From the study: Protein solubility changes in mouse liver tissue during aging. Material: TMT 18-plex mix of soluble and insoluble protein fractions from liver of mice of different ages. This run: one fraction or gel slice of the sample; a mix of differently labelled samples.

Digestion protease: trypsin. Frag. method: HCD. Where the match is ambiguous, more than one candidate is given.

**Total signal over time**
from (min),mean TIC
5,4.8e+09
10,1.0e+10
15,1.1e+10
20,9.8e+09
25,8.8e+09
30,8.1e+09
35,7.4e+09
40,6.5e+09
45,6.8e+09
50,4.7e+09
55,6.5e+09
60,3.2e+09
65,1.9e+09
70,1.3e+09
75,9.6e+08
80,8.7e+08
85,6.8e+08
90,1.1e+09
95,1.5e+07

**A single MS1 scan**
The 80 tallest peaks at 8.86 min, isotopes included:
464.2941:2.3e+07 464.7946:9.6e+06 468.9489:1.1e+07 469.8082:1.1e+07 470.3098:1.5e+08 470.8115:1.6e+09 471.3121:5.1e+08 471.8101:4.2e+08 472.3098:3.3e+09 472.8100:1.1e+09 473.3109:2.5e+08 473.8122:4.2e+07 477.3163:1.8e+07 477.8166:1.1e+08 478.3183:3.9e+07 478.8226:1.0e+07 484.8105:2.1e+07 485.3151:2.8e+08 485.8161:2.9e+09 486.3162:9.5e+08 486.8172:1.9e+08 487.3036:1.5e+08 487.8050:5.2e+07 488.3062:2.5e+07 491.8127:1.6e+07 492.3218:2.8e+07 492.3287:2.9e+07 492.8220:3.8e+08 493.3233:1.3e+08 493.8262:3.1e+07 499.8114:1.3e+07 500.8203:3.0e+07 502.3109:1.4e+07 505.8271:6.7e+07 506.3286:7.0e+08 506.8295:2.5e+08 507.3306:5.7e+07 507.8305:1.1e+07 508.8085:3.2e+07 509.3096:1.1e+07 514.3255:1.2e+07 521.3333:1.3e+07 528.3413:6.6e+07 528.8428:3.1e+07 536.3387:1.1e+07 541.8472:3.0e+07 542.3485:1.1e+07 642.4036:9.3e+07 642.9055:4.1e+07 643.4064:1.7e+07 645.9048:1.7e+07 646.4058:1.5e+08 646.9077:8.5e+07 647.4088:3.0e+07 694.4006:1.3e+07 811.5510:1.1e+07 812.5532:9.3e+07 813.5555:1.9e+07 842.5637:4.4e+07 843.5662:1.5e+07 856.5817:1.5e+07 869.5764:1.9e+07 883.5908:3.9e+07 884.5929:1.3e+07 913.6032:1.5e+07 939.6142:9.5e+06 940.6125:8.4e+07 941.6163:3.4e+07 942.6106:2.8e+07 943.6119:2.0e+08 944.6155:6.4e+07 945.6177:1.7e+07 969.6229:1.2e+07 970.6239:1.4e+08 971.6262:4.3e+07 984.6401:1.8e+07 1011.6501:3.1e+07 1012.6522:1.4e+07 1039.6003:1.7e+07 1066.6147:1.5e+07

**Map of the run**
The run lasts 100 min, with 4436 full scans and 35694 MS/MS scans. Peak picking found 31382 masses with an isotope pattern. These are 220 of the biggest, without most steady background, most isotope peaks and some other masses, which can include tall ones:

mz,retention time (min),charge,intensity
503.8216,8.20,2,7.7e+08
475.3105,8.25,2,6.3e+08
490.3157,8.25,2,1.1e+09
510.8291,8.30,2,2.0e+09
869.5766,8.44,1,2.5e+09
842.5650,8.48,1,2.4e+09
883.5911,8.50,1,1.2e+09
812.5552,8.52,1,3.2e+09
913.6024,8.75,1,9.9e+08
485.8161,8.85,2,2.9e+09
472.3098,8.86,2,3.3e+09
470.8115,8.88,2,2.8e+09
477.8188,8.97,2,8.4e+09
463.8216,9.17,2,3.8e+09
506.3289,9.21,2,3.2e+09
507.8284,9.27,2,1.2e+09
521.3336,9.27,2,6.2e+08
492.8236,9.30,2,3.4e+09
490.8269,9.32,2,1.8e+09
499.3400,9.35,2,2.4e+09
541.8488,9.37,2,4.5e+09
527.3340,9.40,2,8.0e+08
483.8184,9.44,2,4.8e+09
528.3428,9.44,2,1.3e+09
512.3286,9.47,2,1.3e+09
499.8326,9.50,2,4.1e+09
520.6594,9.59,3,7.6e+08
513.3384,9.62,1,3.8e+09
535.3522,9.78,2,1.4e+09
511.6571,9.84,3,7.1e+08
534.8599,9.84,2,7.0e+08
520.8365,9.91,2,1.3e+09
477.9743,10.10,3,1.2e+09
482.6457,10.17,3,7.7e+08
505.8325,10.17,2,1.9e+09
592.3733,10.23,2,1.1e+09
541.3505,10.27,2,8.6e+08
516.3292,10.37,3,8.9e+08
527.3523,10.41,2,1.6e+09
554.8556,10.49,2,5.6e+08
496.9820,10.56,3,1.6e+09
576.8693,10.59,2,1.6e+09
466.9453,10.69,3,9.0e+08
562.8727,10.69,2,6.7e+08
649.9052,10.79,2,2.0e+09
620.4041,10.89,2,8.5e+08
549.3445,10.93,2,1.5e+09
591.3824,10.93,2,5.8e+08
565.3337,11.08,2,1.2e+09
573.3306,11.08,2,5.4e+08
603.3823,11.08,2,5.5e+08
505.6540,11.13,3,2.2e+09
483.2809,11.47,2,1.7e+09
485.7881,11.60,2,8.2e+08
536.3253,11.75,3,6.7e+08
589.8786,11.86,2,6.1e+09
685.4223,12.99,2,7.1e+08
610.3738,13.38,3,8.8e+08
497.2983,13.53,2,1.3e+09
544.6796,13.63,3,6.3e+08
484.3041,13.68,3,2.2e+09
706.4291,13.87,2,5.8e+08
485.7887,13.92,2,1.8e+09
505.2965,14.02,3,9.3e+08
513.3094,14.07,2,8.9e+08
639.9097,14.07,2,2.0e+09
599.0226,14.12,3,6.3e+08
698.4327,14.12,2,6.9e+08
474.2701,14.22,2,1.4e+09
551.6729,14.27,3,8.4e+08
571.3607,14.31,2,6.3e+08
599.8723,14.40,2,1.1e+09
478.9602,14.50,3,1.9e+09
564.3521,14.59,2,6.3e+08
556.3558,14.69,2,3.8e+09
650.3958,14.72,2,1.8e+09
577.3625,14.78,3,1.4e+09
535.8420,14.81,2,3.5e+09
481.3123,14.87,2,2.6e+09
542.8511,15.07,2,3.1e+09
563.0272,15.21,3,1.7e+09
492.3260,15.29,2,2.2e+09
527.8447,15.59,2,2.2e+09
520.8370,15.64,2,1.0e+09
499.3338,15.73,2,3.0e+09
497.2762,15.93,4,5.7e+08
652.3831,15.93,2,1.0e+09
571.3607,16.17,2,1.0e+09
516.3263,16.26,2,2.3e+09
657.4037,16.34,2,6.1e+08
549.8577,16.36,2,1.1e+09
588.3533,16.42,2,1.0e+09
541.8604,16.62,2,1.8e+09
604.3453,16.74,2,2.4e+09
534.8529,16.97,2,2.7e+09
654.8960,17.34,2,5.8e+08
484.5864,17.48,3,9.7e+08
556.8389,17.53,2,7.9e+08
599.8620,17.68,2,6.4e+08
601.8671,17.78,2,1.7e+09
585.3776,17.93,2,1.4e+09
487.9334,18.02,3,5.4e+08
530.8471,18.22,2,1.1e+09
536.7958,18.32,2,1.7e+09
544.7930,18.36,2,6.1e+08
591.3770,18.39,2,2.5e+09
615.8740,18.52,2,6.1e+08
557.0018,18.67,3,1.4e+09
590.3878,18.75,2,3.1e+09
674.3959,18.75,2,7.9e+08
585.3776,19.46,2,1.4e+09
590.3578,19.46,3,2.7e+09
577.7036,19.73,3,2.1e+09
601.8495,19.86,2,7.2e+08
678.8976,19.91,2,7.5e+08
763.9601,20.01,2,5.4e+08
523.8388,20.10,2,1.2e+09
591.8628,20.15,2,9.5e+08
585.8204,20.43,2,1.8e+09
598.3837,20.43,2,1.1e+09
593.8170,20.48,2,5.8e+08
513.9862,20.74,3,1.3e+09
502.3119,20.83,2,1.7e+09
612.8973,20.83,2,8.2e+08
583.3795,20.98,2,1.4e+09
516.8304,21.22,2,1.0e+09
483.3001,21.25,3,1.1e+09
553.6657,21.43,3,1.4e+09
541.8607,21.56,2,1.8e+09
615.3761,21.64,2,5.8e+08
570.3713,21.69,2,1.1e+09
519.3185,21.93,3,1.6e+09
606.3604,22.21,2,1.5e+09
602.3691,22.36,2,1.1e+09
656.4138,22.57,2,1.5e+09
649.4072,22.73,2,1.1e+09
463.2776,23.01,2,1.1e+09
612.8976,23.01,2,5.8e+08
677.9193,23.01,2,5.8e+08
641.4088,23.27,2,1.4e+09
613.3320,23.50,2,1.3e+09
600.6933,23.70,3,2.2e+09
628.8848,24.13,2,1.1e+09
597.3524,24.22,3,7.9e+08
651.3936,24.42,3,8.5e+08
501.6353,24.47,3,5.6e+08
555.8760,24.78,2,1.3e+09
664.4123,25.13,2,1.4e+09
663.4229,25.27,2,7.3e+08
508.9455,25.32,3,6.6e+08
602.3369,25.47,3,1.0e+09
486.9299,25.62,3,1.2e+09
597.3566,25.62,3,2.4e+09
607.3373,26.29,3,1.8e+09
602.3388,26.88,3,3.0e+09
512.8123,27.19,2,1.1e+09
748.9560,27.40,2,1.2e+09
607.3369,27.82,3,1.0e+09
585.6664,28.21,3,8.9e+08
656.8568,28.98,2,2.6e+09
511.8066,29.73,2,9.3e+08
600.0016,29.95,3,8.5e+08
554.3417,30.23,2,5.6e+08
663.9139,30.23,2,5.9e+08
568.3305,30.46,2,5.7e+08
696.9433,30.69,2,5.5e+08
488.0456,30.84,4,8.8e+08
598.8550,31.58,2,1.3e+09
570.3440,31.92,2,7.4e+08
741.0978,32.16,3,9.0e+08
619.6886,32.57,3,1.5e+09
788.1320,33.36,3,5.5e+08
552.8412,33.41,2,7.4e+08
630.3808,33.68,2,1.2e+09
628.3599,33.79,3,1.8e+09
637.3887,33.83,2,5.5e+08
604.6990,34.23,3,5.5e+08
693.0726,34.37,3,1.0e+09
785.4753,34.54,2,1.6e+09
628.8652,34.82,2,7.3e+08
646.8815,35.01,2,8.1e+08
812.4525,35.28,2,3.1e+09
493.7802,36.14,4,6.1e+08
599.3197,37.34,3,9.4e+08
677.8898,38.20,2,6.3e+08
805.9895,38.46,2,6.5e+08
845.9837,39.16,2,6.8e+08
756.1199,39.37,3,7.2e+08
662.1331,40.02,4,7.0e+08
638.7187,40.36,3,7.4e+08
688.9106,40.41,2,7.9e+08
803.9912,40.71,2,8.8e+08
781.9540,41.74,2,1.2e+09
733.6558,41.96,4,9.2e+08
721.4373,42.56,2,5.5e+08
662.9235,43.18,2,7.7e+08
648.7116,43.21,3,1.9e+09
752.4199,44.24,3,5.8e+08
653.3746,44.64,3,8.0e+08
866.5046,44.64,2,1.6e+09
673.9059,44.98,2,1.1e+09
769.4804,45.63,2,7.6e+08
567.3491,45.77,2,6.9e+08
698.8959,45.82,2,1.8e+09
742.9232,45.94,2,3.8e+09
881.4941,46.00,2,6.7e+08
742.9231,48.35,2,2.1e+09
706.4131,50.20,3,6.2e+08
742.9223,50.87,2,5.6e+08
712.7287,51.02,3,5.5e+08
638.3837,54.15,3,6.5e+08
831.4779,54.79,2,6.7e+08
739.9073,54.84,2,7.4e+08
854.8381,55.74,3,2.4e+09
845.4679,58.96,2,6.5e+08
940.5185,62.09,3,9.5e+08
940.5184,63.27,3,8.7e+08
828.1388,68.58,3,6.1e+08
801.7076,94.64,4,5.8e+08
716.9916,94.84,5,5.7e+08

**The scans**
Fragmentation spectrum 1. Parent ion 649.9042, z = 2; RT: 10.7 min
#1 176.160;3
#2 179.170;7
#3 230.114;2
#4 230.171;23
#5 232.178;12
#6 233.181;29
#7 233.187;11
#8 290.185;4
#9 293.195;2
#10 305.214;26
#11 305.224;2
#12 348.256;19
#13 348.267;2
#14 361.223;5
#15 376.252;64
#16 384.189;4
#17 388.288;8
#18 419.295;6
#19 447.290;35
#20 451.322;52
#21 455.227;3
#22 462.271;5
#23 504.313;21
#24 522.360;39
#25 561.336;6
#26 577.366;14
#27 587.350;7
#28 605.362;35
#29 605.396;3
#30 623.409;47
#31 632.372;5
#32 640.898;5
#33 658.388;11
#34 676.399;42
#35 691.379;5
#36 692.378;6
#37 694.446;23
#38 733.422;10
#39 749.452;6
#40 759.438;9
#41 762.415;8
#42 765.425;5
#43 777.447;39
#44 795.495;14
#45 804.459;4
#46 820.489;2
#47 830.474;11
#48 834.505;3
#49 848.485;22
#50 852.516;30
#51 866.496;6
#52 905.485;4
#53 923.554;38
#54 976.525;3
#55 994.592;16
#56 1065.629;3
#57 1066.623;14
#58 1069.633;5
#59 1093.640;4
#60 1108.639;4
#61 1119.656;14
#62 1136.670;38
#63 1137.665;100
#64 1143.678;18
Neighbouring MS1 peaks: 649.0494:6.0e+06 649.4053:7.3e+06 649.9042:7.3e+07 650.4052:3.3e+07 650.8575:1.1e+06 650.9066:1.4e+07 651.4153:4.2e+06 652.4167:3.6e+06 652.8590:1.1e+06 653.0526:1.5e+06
Sequences that fit:
#1 (+304.21)-AAGTATAK(+304.21) [99%]
Annotation:
int. AGT: 230.114
tag ion: 305.214
a1: 348.256
b1: 376.252
a2: 419.295
b2: 447.290
y1: 451.322
b3: 504.313
y2: 522.360
a4: 577.366
b4-H2O: 587.350
b4: 605.362
y3-H2O: 605.396
y3: 623.409
precursor-H2O++: 640.898
b5-H2O: 658.388
b5: 676.399
y4: 694.446
a6: 749.452
b6-H2O: 759.438
b6: 777.447
y5: 795.495
a7: 820.489
b7-H2O: 830.474
y6-H2O: 834.505
b7: 848.485
y6: 852.516
y7: 923.554

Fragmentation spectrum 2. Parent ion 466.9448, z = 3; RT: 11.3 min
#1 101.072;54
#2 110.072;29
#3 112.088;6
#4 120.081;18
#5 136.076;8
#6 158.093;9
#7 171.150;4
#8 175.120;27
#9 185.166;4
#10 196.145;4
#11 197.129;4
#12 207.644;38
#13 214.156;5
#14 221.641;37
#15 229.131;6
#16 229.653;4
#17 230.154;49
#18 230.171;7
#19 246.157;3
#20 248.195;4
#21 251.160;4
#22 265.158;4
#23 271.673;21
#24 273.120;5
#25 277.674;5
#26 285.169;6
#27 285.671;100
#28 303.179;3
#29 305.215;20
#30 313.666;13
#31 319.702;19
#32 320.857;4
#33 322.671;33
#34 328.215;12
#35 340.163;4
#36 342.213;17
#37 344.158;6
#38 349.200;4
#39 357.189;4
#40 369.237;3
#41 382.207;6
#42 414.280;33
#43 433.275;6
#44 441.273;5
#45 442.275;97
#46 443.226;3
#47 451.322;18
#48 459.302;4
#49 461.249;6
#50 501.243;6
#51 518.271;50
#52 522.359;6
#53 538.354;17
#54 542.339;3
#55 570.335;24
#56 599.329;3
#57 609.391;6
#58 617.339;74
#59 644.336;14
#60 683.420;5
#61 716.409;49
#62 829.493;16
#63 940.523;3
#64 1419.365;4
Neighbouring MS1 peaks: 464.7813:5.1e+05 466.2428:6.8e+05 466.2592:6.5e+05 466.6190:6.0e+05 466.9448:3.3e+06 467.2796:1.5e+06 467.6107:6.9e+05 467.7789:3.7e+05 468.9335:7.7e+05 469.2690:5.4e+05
Sequences that fit:
#1 (+304.21)-HQLVVGSQAR [99%]
Annotation:
imm Q: 101.072
imm H: 110.072
imm R-NH3: 112.088
y1-NH3: 158.093
y1: 175.120
b1++: 221.641
y2-NH3: 229.131
y2: 246.157
int. GSQ: 273.120
b2++: 285.671
tag ion: 305.215
b3++: 342.213
int. GSQA: 344.158
y3-NH3: 357.189
a1: 414.280
b1: 442.275
y4: 461.249
y5-NH3: 501.243
y5: 518.271
a2: 542.339
b2: 570.335
y6-H2O: 599.329
y6: 617.339
b3: 683.420
y7: 716.409
y8: 829.493
y9-NH3: 940.523

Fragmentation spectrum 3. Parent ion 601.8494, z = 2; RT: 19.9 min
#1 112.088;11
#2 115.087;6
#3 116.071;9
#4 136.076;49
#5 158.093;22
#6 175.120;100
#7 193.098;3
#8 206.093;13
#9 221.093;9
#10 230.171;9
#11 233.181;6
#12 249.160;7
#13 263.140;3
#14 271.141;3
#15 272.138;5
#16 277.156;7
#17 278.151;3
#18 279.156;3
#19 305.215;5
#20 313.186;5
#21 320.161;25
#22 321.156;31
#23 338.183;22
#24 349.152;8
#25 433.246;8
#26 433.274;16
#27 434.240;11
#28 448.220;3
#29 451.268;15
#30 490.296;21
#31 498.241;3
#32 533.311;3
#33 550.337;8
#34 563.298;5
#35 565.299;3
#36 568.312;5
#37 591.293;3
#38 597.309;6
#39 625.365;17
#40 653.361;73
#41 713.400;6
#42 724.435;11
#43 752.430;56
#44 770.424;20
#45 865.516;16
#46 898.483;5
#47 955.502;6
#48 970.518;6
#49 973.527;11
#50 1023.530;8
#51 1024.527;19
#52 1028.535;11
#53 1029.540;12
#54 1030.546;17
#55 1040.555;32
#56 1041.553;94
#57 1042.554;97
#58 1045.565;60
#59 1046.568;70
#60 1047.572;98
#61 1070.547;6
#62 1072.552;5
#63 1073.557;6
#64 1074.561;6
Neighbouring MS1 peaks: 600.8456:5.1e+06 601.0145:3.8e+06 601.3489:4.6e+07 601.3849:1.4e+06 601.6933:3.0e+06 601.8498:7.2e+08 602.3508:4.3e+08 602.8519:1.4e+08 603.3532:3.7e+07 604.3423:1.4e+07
Sequences that fit:
#1 (+304.21)-QGYVIYR [99%]
Annotation:
imm R-NH3: 112.088
imm Y: 136.076
y1-NH3: 158.093
y1: 175.120
tag ion: 305.215
int. GYV: 320.161
y2-NH3: 321.156
y2: 338.183
int. GYVI: 433.246
b1: 433.274
y3-NH3: 434.240
y3: 451.268
b2: 490.296
y4-NH3: 533.311
y4: 550.337
a3: 625.365
b3: 653.361
y5: 713.400
a4: 724.435
b4: 752.430
y6: 770.424
b5: 865.516

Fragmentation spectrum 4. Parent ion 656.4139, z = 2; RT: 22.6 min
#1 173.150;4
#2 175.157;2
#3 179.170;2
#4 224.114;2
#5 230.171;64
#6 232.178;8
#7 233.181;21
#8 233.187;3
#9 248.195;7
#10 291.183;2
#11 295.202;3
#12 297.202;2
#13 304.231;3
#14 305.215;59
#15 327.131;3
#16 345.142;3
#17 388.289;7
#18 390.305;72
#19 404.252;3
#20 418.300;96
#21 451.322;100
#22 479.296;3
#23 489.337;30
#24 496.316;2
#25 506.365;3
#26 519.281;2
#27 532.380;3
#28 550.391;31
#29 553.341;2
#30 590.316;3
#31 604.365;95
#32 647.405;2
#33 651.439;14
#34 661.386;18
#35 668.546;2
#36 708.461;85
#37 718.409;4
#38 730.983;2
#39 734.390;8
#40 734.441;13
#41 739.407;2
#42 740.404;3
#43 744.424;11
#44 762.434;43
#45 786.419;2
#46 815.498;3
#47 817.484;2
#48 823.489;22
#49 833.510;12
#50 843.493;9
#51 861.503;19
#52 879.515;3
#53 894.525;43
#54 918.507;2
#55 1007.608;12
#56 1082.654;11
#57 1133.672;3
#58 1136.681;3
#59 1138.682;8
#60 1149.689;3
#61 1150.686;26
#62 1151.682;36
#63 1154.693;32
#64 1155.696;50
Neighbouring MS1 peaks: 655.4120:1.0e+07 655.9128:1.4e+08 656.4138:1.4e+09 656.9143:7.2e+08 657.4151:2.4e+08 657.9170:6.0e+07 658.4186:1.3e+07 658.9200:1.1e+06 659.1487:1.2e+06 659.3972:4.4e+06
Sequences that fit:
#1 (+304.21)-IADGTVK(+304.21) [99%]
Annotation:
tag ion: 305.215
int. ADGT: 345.142
a1: 390.305
b1: 418.300
y1: 451.322
b2: 489.337
y2-H2O: 532.380
y2: 550.391
b3: 604.365
precursor-H2O++: 647.405
y3: 651.439
b4: 661.386
y4: 708.461
a5: 734.441
b5-H2O: 744.424
b5: 762.434
y5: 823.489
a6: 833.510
b6-H2O: 843.493
b6: 861.503
y6: 894.525

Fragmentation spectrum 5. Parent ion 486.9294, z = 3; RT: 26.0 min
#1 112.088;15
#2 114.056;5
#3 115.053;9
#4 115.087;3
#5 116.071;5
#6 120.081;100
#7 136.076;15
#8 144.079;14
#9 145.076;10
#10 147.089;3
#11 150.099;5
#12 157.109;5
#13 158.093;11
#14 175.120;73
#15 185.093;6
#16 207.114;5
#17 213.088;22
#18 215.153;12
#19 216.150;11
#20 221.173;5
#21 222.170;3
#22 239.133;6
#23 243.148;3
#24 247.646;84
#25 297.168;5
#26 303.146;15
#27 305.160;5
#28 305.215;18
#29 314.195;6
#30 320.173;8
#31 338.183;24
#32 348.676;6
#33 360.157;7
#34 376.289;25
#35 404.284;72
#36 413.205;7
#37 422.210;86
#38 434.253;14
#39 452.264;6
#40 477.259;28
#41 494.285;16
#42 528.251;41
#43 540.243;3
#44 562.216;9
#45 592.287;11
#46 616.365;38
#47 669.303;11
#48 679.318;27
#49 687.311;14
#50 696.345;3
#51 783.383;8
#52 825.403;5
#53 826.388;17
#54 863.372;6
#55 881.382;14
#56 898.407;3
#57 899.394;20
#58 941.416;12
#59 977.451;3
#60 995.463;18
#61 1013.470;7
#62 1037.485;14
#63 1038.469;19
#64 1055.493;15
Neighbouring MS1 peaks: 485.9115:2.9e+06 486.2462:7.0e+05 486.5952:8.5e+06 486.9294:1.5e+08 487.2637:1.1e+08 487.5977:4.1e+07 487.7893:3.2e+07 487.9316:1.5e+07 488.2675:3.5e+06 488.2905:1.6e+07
Sequences that fit:
#1 (+304.21)-VPDFSDYRR [99%]
Annotation:
imm R-NH3: 112.088
imm F: 120.081
imm Y: 136.076
y1-H2O: 157.109
y1-NH3: 158.093
y1: 175.120
int. PD-CO: 185.093
int. PD: 213.088
y3-NH3++: 239.133
y3++: 247.646
y4++: 305.160
tag ion: 305.215
y2-NH3: 314.195
int. YR: 320.173
y5++: 348.676
int. PDF: 360.157
a1: 376.289
b1: 404.284
y6-H2O++: 413.205
y6++: 422.210
y3-NH3: 477.259
y3: 494.285
y8++: 528.251
int. PDFSD: 562.216
y4-NH3: 592.287
b3: 616.365
y5-NH3: 679.318
y5: 696.345
y6-H2O: 825.403
y6-NH3: 826.388
y7-NH3: 941.416
y8-H2O: 1037.485
y8-NH3: 1038.469
y8: 1055.493

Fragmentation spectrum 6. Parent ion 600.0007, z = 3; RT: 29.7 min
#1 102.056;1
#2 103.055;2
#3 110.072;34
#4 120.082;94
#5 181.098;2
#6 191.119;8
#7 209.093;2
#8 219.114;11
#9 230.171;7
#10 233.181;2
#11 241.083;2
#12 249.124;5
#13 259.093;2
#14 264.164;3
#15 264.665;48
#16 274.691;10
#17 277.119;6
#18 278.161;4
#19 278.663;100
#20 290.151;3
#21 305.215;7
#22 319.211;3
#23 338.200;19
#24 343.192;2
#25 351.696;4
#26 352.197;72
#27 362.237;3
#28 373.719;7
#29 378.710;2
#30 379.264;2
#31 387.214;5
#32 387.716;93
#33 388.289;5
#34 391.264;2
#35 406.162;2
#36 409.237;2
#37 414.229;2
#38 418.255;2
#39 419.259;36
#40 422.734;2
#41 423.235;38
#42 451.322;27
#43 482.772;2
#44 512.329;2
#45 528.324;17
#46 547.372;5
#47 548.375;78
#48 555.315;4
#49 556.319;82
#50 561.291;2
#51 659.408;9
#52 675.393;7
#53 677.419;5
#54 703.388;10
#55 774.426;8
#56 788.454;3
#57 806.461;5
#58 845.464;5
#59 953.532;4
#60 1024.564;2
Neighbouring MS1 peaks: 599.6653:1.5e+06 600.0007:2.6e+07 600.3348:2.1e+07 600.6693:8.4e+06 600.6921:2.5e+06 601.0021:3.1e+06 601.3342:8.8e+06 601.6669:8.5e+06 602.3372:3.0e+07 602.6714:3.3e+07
Sequences that fit:
#1 (+304.21)-GGHFAAFEEPK(+304.21) [99%]
Annotation:
imm E: 102.056
imm H: 110.072
imm F: 120.082
int. FA-CO: 191.119
int. FA: 219.114
int. EE-H2O: 241.083
int. FE-CO: 249.124
int. EE: 259.093
y2++: 274.691
int. FE: 277.119
b3++: 278.663
int. FAA: 290.151
tag ion: 305.215
b4-H2O++: 343.192
b4++: 352.197
b1: 362.237
b5-H2O++: 378.710
b5++: 387.716
a2: 391.264
int. FEE: 406.162
b6-H2O++: 414.229
b2: 419.259
b6++: 423.235
y1: 451.322
a3: 528.324
y2: 548.375
b3: 556.319
b8++: 561.291
y3-H2O: 659.408
a4: 675.393
y3: 677.419
b4: 703.388
b5: 774.426
y4-H2O: 788.454
y4: 806.461
b6: 845.464
y5: 953.532
y6: 1024.564

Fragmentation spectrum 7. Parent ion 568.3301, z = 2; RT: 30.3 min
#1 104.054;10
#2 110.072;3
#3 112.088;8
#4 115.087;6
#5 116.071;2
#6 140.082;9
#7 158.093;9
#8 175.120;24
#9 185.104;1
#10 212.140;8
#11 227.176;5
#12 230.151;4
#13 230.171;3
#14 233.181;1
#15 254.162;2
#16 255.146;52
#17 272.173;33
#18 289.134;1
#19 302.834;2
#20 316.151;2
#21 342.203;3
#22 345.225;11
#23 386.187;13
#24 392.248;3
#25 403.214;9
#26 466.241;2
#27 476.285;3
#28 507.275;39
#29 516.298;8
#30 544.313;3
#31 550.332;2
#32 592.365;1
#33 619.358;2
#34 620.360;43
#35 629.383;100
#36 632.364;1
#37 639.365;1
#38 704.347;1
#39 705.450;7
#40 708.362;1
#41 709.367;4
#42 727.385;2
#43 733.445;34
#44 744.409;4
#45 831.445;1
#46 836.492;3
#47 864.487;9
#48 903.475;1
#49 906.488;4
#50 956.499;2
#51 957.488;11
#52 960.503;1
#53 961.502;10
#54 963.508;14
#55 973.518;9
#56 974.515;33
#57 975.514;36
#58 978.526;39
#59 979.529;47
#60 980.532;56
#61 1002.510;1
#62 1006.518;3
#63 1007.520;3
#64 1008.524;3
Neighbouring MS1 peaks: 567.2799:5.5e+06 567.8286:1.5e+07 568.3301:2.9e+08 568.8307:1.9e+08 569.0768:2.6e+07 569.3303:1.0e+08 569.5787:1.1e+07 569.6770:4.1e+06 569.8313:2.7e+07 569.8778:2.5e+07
Sequences that fit:
#1 (+304.21)-SDLLMPR [99%]
Annotation:
imm M: 104.054
imm R-NH3: 112.088
y1-NH3: 158.093
y1: 175.120
int. LL: 227.176
y2-H2O: 254.162
y2-NH3: 255.146
y2: 272.173
int. DLL: 342.203
y3-NH3: 386.187
b1: 392.248
y3: 403.214
b2: 507.275
y4: 516.298
a3: 592.365
b3: 620.360
y5: 629.383
a4: 705.450
y6-NH3: 727.385
b4: 733.445
y6: 744.409
a5: 836.492
b5: 864.487

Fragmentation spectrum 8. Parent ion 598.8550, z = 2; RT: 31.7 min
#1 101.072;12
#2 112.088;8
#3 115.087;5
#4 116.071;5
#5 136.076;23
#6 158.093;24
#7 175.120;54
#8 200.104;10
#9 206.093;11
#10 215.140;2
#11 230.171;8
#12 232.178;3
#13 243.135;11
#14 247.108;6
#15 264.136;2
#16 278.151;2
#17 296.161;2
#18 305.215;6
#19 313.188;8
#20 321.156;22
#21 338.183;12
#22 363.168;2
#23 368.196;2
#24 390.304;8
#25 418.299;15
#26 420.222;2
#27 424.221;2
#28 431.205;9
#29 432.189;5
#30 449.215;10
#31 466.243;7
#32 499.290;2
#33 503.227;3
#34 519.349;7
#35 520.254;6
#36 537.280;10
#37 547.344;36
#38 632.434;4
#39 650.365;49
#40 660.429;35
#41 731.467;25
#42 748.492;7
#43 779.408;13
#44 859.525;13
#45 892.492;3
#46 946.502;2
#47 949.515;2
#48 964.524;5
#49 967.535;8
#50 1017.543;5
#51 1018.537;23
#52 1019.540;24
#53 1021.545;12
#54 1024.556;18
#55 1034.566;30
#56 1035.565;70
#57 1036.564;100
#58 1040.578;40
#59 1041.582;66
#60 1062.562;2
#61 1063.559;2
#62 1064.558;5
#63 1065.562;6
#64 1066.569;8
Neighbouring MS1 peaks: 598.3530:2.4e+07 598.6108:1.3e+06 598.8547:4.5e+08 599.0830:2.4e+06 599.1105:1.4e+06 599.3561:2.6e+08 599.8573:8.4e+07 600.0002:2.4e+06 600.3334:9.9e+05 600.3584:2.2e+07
Sequences that fit:
#1 (+304.21)-LELAQYR [99%]
Annotation:
imm Q: 101.072
imm R-NH3: 112.088
imm Y: 136.076
y1-NH3: 158.093
y1: 175.120
tag ion: 305.215
int. LAQ: 313.188
y2-NH3: 321.156
y2: 338.183
int. AQY: 363.168
a1: 390.304
b1: 418.299
y3-NH3: 449.215
y3: 466.243
a2: 519.349
y4-NH3: 520.254
y4: 537.280
b2: 547.344
a3: 632.434
y5: 650.365
b3: 660.429
b4: 731.467
y6: 779.408
b5: 859.525

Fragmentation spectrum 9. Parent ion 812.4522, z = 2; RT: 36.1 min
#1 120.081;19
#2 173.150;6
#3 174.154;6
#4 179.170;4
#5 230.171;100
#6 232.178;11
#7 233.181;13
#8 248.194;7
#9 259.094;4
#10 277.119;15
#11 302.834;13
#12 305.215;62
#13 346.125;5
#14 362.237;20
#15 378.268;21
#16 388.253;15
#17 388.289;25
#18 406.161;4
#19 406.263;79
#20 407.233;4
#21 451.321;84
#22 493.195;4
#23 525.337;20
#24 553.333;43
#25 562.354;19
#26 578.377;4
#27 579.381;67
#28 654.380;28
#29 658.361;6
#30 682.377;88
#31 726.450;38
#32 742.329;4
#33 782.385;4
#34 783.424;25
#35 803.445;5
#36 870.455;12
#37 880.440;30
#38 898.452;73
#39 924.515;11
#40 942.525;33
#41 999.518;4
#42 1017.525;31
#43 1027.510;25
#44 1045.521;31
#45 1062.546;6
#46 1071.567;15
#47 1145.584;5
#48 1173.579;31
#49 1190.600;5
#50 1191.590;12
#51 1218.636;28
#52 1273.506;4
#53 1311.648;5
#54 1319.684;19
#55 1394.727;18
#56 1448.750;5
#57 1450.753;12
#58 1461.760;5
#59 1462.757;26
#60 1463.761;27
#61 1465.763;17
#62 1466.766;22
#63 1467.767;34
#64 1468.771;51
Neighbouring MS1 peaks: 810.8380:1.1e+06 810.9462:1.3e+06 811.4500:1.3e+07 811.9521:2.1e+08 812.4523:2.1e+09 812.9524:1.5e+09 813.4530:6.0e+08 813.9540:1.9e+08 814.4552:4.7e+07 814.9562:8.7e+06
Sequences that fit:
#1 (+304.21)-TFEESFQK(+304.21) [99%]
Annotation:
imm F: 120.081
int. EE: 259.094
int. FE: 277.119
tag ion: 305.215
int. EES: 346.125
a1: 378.268
int. FEE: 406.161
b1: 406.263
y1: 451.321
int. FEES: 493.195
a2: 525.337
b2: 553.333
y2-NH3: 562.354
y2: 579.381
a3: 654.380
b3: 682.377
y3: 726.450
precursor-H2O++: 803.445
a5: 870.455
b5-H2O: 880.440
b5: 898.452
y5-H2O: 924.515
y5: 942.525
a6: 1017.525
b6-H2O: 1027.510
b6: 1045.521
y6: 1071.567
a7: 1145.584
b7: 1173.579
y7: 1218.636

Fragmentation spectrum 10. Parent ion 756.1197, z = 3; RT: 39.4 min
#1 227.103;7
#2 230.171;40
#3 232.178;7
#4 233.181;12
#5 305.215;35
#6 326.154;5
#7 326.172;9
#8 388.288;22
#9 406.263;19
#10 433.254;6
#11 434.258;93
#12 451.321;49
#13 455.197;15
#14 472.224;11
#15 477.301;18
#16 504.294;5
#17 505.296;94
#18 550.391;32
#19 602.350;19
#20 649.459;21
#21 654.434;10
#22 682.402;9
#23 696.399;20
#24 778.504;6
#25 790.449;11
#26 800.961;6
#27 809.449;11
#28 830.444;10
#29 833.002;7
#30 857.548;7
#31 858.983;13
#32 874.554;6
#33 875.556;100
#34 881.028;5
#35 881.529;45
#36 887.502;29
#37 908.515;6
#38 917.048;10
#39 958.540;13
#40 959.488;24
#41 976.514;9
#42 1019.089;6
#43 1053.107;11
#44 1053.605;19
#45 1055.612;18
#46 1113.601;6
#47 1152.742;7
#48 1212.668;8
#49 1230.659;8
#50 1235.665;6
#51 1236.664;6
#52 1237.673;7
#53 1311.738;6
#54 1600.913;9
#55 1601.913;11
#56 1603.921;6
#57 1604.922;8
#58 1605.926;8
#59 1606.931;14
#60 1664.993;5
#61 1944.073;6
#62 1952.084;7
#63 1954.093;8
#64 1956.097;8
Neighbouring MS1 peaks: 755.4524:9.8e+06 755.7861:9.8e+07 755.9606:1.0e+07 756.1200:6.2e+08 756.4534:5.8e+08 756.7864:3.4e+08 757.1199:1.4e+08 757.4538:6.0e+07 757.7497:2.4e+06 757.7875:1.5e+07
Sequences that fit:
#1 (+304.21)-EAPPMEK(+304.21)PEVVK(+304.21) [99%]
Annotation:
int. PE: 227.103
tag ion: 305.215
int. PPM: 326.154
int. PEV: 326.172
a1: 406.263
b1: 434.258
y1: 451.321
int. PPME: 455.197
a2: 477.301
b2: 505.296
y2: 550.391
b3: 602.350
y3: 649.459
y6++: 654.434
b7++: 696.399
y4: 778.504
int. PMEK(+304.21): 790.449
b9++: 809.449
b5: 830.444
y9++: 833.002
y5-H2O: 857.548
b10++: 858.983
y5: 875.556
y10++: 881.529
int. PPMEK(+304.21): 887.502
b11++: 908.515
y11++: 917.048
b6: 959.488
y9: 1664.993

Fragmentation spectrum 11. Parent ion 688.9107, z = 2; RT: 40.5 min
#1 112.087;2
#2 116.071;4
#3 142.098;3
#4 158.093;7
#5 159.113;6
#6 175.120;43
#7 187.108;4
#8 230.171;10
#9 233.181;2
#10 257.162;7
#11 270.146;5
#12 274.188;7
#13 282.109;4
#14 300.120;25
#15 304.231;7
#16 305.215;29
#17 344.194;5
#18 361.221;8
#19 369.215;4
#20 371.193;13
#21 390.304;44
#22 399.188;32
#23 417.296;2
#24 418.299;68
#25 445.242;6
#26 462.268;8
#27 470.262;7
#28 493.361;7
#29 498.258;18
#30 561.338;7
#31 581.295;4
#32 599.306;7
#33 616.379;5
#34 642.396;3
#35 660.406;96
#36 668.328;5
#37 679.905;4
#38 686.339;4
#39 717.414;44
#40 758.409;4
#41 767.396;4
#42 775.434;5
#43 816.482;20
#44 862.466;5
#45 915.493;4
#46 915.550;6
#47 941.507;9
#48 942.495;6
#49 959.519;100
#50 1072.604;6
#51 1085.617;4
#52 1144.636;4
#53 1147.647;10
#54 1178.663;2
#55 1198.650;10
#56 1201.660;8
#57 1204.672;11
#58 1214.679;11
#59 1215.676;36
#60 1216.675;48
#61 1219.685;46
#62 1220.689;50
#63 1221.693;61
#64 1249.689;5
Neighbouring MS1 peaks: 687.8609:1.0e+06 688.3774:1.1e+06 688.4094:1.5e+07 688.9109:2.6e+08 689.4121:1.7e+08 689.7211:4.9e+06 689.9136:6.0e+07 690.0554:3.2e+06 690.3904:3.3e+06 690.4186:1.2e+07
Sequences that fit:
#1 (+304.21)-LPSDVVTSVR [99%]
Annotation:
imm R-NH3: 112.087
y1-NH3: 158.093
int. SV-CO: 159.113
y1: 175.120
int. SV: 187.108
y2-NH3: 257.162
y2: 274.188
int. PSD-H2O: 282.109
int. PSD: 300.120
tag ion: 305.215
y3-NH3: 344.194
y3: 361.221
a1: 390.304
int. PSDV: 399.188
b1: 418.299
y4-NH3: 445.242
y4: 462.268
int. PSDVV: 498.258
y5: 561.338
int. PSDVVT: 599.306
y6-H2O: 642.396
y6: 660.406
precursor-H2O++: 679.905
b4: 717.414
y7-NH3: 758.409
y7: 775.434
b5: 816.482
y8: 862.466
b6: 915.550
y9-H2O: 941.507
y9-NH3: 942.495
y9: 959.519
b8-H2O: 1085.617

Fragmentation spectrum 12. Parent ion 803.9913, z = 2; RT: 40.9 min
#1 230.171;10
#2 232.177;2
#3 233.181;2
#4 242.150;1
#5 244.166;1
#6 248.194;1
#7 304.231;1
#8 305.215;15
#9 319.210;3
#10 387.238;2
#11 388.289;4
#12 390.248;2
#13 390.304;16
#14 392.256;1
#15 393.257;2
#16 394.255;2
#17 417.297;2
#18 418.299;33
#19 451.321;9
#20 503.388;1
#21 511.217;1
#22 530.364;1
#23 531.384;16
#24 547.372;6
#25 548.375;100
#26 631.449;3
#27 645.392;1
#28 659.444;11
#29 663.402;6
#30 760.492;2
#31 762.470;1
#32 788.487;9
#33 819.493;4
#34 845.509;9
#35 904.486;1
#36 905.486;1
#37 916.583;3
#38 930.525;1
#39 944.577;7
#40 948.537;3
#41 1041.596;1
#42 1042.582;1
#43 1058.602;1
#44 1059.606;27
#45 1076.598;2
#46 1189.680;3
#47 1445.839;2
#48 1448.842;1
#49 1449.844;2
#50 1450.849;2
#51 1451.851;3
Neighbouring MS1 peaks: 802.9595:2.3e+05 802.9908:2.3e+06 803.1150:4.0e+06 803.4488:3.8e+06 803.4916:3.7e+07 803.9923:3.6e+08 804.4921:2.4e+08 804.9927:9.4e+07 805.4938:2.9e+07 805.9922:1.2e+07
Sequences that fit:
#1 (+304.21)-ILQEGVDPK(+304.21) [99%]
Annotation:
int. LQ: 242.150
tag ion: 305.215
a1: 390.304
b1: 418.299
y1: 451.321
a2: 503.388
y2-H2O: 530.364
b2: 531.384
y2: 548.375
a3: 631.449
y3-H2O: 645.392
b3: 659.444
y3: 663.402
a4: 760.492
y4: 762.470
b4: 788.487
y5: 819.493
b5: 845.509
a6: 916.583
y6-H2O: 930.525
b6: 944.577
y6: 948.537
b7-H2O: 1041.596
b7-NH3: 1042.582
b7: 1059.606
y7: 1076.598
y8: 1189.680

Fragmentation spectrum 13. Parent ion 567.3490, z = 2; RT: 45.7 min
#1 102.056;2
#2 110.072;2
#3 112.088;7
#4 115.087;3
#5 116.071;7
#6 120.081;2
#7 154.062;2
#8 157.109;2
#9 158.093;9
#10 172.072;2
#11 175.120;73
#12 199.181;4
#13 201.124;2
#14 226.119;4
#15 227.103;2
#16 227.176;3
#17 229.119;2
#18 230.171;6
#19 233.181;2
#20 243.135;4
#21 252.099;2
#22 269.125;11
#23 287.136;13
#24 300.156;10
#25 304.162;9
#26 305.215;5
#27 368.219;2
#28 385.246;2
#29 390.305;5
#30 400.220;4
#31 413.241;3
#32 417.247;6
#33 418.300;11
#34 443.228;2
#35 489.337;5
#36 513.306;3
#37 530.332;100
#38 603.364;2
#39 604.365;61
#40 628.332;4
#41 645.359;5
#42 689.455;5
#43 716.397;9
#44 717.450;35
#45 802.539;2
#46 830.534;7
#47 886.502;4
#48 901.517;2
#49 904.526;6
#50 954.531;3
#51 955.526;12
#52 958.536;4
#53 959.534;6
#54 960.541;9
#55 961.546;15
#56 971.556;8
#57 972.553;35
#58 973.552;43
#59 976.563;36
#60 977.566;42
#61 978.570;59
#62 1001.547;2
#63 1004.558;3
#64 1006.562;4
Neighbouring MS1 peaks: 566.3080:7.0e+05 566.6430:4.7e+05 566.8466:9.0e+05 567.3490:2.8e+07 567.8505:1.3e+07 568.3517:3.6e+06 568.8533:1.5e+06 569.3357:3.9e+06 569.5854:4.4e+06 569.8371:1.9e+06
Sequences that fit:
#1 (+304.21)-LADLIER [95%]
Annotation:
imm E: 102.056
imm R-NH3: 112.088
y1-H2O: 157.109
y1-NH3: 158.093
y1: 175.120
int. LI-CO: 199.181
int. DL-CO: 201.124
int. LI: 227.176
int. DL: 229.119
int. IE: 243.135
y2-NH3: 287.136
int. ADL: 300.156
y2: 304.162
tag ion: 305.215
a1: 390.305
y3-NH3: 400.220
int. ADLI: 413.241
y3: 417.247
b1: 418.300
b2: 489.337
y4-NH3: 513.306
y4: 530.332
b3: 604.365
y5-NH3: 628.332
y5: 645.359
a4: 689.455
y6: 716.397
b4: 717.450
a5: 802.539
b5: 830.534

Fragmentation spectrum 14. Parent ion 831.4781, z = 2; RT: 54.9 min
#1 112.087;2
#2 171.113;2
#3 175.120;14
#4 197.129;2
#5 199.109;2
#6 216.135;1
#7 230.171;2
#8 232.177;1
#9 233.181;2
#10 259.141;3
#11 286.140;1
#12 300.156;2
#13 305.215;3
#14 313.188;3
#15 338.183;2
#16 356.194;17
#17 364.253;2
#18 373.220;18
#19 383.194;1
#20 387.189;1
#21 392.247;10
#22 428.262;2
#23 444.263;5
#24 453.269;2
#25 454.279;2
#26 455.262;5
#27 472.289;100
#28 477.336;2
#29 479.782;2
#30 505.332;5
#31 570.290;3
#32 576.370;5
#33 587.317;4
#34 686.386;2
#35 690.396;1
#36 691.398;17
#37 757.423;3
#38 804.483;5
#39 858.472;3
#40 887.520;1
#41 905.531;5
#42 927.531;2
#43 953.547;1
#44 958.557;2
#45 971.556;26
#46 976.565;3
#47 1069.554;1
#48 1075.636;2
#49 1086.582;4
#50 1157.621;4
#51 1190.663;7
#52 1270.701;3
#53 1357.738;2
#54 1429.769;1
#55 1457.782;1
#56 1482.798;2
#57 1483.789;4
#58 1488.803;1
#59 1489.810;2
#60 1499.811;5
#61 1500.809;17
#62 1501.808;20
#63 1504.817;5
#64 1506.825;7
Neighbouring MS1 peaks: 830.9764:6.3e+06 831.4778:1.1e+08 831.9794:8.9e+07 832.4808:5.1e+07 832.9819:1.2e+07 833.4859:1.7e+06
Sequences that fit:
#1 (+304.21)-SLADLTAVDVPTR [99%]
Annotation:
imm R-NH3: 112.087
int. AV: 171.113
y1: 175.120
int. VP: 197.129
int. PT: 199.109
y2-NH3: 259.141
int. AVD: 286.140
int. LAD: 300.156
tag ion: 305.215
y3-NH3: 356.194
a1: 364.253
y3: 373.220
int. TAVD: 387.189
b1: 392.247
y4-H2O: 454.279
y4-NH3: 455.262
y4: 472.289
a2: 477.336
b2: 505.332
y5-NH3: 570.290
b3: 576.370
y5: 587.317
y6: 686.386
b4: 691.398
y7: 757.423
b5: 804.483
y8: 858.472
b6-H2O: 887.520
b6: 905.531
y9-H2O: 953.547
b7-H2O: 958.557
y9: 971.556
b7: 976.565
y10-NH3: 1069.554
b8: 1075.636
y10: 1086.582
y11: 1157.621
b9: 1190.663
y12: 1270.701

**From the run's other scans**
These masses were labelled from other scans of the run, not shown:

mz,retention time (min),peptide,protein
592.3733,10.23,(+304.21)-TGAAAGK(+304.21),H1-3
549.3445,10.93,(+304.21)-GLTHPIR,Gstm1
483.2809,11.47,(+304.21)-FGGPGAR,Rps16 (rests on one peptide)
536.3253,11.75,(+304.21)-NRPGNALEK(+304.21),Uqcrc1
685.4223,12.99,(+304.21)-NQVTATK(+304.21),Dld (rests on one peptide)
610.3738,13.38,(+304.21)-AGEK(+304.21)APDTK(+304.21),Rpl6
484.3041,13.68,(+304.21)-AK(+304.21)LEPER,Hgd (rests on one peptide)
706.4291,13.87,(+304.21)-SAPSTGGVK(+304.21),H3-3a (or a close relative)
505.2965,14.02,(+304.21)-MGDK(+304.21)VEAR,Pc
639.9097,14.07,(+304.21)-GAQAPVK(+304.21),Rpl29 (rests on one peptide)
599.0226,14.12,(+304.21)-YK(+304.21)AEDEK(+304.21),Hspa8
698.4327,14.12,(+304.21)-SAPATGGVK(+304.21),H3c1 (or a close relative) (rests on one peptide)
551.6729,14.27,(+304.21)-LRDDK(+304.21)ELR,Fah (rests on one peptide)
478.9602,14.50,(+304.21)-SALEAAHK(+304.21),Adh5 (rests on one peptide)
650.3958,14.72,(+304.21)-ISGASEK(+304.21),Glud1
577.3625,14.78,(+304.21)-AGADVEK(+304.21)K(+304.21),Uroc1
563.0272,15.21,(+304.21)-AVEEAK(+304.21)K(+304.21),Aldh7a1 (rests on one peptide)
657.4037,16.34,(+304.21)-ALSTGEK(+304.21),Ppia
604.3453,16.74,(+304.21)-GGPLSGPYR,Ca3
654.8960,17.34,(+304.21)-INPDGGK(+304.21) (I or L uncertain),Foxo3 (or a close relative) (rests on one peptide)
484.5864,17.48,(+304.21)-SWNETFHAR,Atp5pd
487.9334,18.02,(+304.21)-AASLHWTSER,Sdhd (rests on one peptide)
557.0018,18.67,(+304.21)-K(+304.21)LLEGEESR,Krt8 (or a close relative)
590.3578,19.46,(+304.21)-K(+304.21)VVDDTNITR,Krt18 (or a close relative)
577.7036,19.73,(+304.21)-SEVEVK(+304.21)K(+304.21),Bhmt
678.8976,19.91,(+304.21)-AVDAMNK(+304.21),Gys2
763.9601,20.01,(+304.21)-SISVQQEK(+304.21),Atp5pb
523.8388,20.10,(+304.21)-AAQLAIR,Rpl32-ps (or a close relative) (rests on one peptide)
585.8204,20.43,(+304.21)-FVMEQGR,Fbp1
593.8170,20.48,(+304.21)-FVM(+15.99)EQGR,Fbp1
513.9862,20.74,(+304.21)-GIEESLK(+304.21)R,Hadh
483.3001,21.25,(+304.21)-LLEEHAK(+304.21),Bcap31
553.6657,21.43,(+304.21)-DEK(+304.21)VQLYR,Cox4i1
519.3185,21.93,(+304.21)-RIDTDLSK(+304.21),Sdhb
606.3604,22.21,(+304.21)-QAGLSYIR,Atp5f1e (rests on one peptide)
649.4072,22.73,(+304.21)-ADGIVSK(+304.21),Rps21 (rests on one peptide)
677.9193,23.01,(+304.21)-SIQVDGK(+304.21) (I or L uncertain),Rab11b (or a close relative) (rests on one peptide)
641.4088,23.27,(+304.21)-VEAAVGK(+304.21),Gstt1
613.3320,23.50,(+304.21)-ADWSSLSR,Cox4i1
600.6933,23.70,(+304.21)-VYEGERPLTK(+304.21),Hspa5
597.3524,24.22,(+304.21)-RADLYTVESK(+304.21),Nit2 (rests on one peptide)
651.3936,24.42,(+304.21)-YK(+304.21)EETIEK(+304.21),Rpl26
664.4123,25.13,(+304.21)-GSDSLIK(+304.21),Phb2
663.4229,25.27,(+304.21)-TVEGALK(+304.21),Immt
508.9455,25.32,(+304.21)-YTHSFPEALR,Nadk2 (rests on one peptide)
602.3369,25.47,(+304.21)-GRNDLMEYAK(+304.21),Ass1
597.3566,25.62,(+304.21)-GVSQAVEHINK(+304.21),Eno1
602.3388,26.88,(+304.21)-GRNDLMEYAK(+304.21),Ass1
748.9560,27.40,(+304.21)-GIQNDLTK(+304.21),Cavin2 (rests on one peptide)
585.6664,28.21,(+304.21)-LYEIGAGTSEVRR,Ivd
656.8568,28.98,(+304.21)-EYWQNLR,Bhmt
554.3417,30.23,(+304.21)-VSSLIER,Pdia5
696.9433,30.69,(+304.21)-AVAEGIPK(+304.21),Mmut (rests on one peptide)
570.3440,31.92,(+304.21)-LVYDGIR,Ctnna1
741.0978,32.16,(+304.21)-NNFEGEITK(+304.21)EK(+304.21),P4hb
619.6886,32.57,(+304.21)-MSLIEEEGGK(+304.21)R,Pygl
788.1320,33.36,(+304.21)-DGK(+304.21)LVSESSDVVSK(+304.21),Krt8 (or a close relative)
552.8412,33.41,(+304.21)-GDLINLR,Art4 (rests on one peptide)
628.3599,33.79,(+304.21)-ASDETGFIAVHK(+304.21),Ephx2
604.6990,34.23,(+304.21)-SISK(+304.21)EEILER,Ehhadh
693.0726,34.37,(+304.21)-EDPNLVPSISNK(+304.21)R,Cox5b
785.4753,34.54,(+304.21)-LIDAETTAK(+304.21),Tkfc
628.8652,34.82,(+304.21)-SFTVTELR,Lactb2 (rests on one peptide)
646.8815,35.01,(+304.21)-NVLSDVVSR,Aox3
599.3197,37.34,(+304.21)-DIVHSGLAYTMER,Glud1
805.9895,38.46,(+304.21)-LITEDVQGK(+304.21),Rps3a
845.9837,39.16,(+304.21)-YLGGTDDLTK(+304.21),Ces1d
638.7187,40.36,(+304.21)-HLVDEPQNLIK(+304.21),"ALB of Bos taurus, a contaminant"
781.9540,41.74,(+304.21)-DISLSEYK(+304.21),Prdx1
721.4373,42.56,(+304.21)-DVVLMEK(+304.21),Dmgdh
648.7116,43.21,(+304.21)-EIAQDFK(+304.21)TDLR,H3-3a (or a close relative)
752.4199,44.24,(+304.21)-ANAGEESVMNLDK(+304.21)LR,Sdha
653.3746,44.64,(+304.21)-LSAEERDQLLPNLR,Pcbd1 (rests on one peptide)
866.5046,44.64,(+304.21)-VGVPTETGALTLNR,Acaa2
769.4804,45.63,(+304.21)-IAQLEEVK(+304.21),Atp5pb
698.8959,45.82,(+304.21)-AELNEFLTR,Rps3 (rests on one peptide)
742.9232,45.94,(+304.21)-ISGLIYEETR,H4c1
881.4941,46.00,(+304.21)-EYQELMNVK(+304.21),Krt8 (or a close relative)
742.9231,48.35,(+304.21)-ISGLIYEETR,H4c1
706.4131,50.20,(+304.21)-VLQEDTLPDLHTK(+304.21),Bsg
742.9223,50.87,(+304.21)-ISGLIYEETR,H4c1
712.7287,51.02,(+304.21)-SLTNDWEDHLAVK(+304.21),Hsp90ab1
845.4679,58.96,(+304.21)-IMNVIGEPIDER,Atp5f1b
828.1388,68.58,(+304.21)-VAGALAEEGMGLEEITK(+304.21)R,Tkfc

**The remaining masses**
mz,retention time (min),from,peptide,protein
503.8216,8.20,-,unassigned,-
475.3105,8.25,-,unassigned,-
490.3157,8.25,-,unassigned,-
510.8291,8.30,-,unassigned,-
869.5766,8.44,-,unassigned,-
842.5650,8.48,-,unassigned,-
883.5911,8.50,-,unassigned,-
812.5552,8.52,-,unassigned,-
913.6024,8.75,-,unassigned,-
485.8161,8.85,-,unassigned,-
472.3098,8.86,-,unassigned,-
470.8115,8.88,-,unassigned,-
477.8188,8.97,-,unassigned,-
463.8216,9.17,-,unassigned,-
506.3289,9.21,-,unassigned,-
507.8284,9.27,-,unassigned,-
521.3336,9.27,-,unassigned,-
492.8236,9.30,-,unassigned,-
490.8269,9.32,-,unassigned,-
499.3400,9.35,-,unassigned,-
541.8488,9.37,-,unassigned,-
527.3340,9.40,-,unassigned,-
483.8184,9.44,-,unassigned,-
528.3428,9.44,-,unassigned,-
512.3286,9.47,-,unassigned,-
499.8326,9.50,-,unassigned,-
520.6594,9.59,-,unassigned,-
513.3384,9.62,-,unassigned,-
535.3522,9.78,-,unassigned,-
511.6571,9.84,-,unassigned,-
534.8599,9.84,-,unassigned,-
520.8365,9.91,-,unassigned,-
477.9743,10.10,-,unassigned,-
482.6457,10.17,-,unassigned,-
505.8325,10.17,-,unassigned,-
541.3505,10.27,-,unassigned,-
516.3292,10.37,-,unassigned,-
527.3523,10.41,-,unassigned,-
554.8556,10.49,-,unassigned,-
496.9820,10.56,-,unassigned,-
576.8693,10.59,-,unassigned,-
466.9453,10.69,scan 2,(+304.21)-HQLVVGSQAR,Uroc1
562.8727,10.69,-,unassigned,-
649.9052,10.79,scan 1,(+304.21)-AAGTATAK(+304.21),H1-4
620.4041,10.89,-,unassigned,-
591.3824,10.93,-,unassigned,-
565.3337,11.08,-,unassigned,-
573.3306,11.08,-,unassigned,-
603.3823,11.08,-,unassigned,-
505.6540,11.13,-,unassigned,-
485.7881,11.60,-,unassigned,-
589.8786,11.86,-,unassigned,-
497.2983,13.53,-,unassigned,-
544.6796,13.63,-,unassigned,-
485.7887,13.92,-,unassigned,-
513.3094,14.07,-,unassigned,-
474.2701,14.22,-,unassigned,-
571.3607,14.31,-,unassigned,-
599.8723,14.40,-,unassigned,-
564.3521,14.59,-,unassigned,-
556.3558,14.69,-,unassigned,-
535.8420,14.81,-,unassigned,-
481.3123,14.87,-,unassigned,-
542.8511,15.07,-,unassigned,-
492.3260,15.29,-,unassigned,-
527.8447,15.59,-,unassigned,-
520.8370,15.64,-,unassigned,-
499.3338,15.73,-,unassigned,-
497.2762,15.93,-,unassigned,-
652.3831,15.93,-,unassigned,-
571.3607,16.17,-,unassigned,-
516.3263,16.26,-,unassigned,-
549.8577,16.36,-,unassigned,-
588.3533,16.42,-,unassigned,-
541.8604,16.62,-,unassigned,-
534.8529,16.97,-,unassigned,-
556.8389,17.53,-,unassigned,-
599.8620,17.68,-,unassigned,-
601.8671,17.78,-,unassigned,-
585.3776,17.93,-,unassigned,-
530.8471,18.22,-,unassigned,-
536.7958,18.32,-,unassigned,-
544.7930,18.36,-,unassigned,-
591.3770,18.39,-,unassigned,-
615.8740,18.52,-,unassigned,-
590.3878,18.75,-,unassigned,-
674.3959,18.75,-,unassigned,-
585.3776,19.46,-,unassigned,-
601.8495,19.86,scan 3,(+304.21)-QGYVIYR,Rpl15
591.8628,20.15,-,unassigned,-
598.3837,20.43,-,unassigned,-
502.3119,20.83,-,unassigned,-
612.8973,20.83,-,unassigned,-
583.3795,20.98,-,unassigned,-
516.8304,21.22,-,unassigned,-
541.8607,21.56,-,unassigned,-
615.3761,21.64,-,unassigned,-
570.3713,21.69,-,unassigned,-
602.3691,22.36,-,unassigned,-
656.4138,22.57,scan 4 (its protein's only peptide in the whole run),(+304.21)-IADGTVK(+304.21),Akr1c6 (rests on one peptide)
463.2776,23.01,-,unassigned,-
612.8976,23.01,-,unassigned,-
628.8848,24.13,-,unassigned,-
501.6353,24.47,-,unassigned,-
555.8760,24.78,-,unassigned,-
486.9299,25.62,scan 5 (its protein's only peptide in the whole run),(+304.21)-VPDFSDYRR,Uqcrfs1 (rests on one peptide)
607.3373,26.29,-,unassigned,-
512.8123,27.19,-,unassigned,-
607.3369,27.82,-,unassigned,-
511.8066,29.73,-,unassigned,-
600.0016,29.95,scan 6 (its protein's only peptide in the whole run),(+304.21)-GGHFAAFEEPK(+304.21),Ephx1 (rests on one peptide)
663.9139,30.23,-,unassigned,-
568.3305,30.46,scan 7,(+304.21)-SDLLMPR,Adh1
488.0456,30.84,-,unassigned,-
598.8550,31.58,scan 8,(+304.21)-LELAQYR,Atp5f1a
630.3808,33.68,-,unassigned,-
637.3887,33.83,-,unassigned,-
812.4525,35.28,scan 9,(+304.21)-TFEESFQK(+304.21),Cps1
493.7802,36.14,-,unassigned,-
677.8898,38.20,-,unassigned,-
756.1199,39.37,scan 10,(+304.21)-EAPPMEK(+304.21)PEVVK(+304.21),Rps15
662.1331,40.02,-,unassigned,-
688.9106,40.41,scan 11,(+304.21)-LPSDVVTSVR,Oat
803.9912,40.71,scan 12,(+304.21)-ILQEGVDPK(+304.21),Hadha
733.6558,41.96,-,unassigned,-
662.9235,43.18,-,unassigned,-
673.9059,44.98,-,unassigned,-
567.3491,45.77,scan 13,(+304.21)-LADLIER,Aldh2 (or a close relative)
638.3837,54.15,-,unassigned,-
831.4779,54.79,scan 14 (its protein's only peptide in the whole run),(+304.21)-SLADLTAVDVPTR,Ndufs3 (rests on one peptide)
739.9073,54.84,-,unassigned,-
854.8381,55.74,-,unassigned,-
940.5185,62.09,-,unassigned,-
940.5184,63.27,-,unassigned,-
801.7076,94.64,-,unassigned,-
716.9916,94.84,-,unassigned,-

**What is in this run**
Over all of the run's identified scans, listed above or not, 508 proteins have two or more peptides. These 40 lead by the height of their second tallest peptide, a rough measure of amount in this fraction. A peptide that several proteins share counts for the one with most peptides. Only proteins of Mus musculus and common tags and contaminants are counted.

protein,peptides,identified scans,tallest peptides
"Betaine--homocysteine S-methyltransferase 1 (Bhmt, O35490)",6,77,2.6e+09 2.1e+09 4.6e+08
"Keratin, type II cytoskeletal 8 (Krt8, P11679)",14,253,1.4e+09 1.4e+09 6.7e+08
"Cytochrome c oxidase subunit 4 isoform 1, mitochondrial (Cox4i1, P19783)",4,39,1.4e+09 1.3e+09 1.1e+08
"Histone H1.3 (H1-3, P43277)",2,31,1.1e+09 1.1e+09
"Glutamate dehydrogenase 1, mitochondrial (Glud1, P26443)",5,357,1.8e+09 9.4e+08 2.3e+08
"Urocanate hydratase (Uroc1, Q8VC12)",6,57,1.4e+09 9.0e+08 6.0e+07
"Triokinase/FMN cyclase (Tkfc, Q8VC30)",3,100,1.6e+09 6.1e+08 1.8e+06
"Histone H3.3 (H3-3a, P84244) (or a close relative)",3,88,1.9e+09 5.8e+08 5.8e+06
"ATP synthase peripheral stalk subunit b, mitochondrial (Atp5pb, Q9CQQ7)",3,57,7.6e+08 5.4e+08 4.6e+07
"Argininosuccinate synthase (Ass1, P16460)",5,93,3.0e+09 5.3e+08 1.1e+07
"Large ribosomal subunit protein uL24 (Rpl26, P61255)",2,16,8.5e+08 5.2e+08
"Carbamoyl-phosphate synthase [ammonia], mitochondrial (Cps1, Q8C196)",15,292,3.1e+09 5.0e+08 1.5e+08
"ATP synthase F(1) complex subunit alpha, mitochondrial (Atp5f1a, Q03265)",10,100,1.3e+09 4.9e+08 2.9e+08
"Dimethylglycine dehydrogenase, mitochondrial (Dmgdh, Q9DBT9)",3,44,5.5e+08 4.6e+08 1.7e+07
"Peptidyl-prolyl cis-trans isomerase A (Ppia, P17742)",4,66,6.1e+08 4.1e+08 9.7e+07
"Alpha-aminoadipic semialdehyde synthase, mitochondrial (Aass, Q99K67)",4,58,5.2e+08 4.1e+08 4.5e+05
"Ribosome-binding protein 1 (Rrbp1, Q99PL5)",9,55,4.9e+08 4.0e+08 3.2e+08
"Protein disulfide-isomerase A6 (Pdia6, Q922R8)",4,30,4.2e+08 3.5e+08 1.4e+08
"Eukaryotic initiation factor 4A-I (Eif4a1, P60843)",4,17,4.6e+08 3.4e+08 1.0e+07
"Uricase (Uox, P25688)",5,316,3.2e+08 2.9e+08 2.4e+08
"3-ketoacyl-CoA thiolase, mitochondrial (Acaa2, Q8BWT1)",2,56,1.6e+09 2.8e+08
"Succinate--CoA ligase [ADP-forming] subunit beta, mitochondrial (Sucla2, Q9Z2I9)",5,34,4.1e+08 2.8e+08 5.7e+07
"Acetyl-CoA acetyltransferase, cytosolic (Acat2, Q8CAY6)",2,16,3.9e+08 2.8e+08
"Pyruvate carboxylase, mitochondrial (Pc, Q05920)",2,10,9.3e+08 2.7e+08
"Fructose-bisphosphate aldolase B (Aldob, Q91Y97)",5,28,4.1e+08 2.6e+08 9.0e+07
"Alpha-enolase (Eno1, P17182)",7,163,2.4e+09 2.4e+08 1.4e+08
"ATP synthase peripheral stalk subunit d, mitochondrial (Atp5pd, Q9DCX2)",2,30,9.7e+08 2.4e+08
"Trifunctional enzyme subunit alpha, mitochondrial (Hadha, Q8BMS1)",2,36,8.8e+08 2.3e+08
"3'(2'),5'-bisphosphate nucleotidase 1 (Bpnt1, Q9Z0S1)",2,6,2.5e+08 2.3e+08
"Amine oxidase [flavin-containing] B (Maob, Q8BW75)",4,36,4.8e+08 2.2e+08 2.5e+07
"L-gulonolactone oxidase (Gulo, P58710)",2,17,4.3e+08 2.2e+08
"Alcohol dehydrogenase 1 (Adh1, P00329)",2,41,5.7e+08 2.1e+08
"Talin-1 (Tln1, P26039)",5,17,2.4e+08 2.1e+08 2.8e+07
"Peroxiredoxin-1 (Prdx1, P35700)",3,41,1.2e+09 1.9e+08 2.8e+07
"Phosphoenolpyruvate carboxykinase, cytosolic [GTP] (Pck1, Q9Z2V4)",4,14,3.7e+08 1.9e+08 8.2e+06
"Sodium/potassium-transporting ATPase subunit alpha-1 (Atp1a1, Q8VDN2)",7,23,6.6e+08 1.8e+08 4.5e+06
"Sarcosine dehydrogenase, mitochondrial (Sardh, Q99LB7)",4,24,2.3e+08 1.7e+08 1.2e+08
"Large ribosomal subunit protein eL15 (Rpl15, Q9CZM2)",3,14,7.2e+08 1.7e+08 4.0e+07
"Arginase-1 (Arg1, Q61176)",2,13,2.0e+08 1.7e+08
"Prohibitin-2 (Phb2, O35129)",2,26,1.4e+09 1.6e+08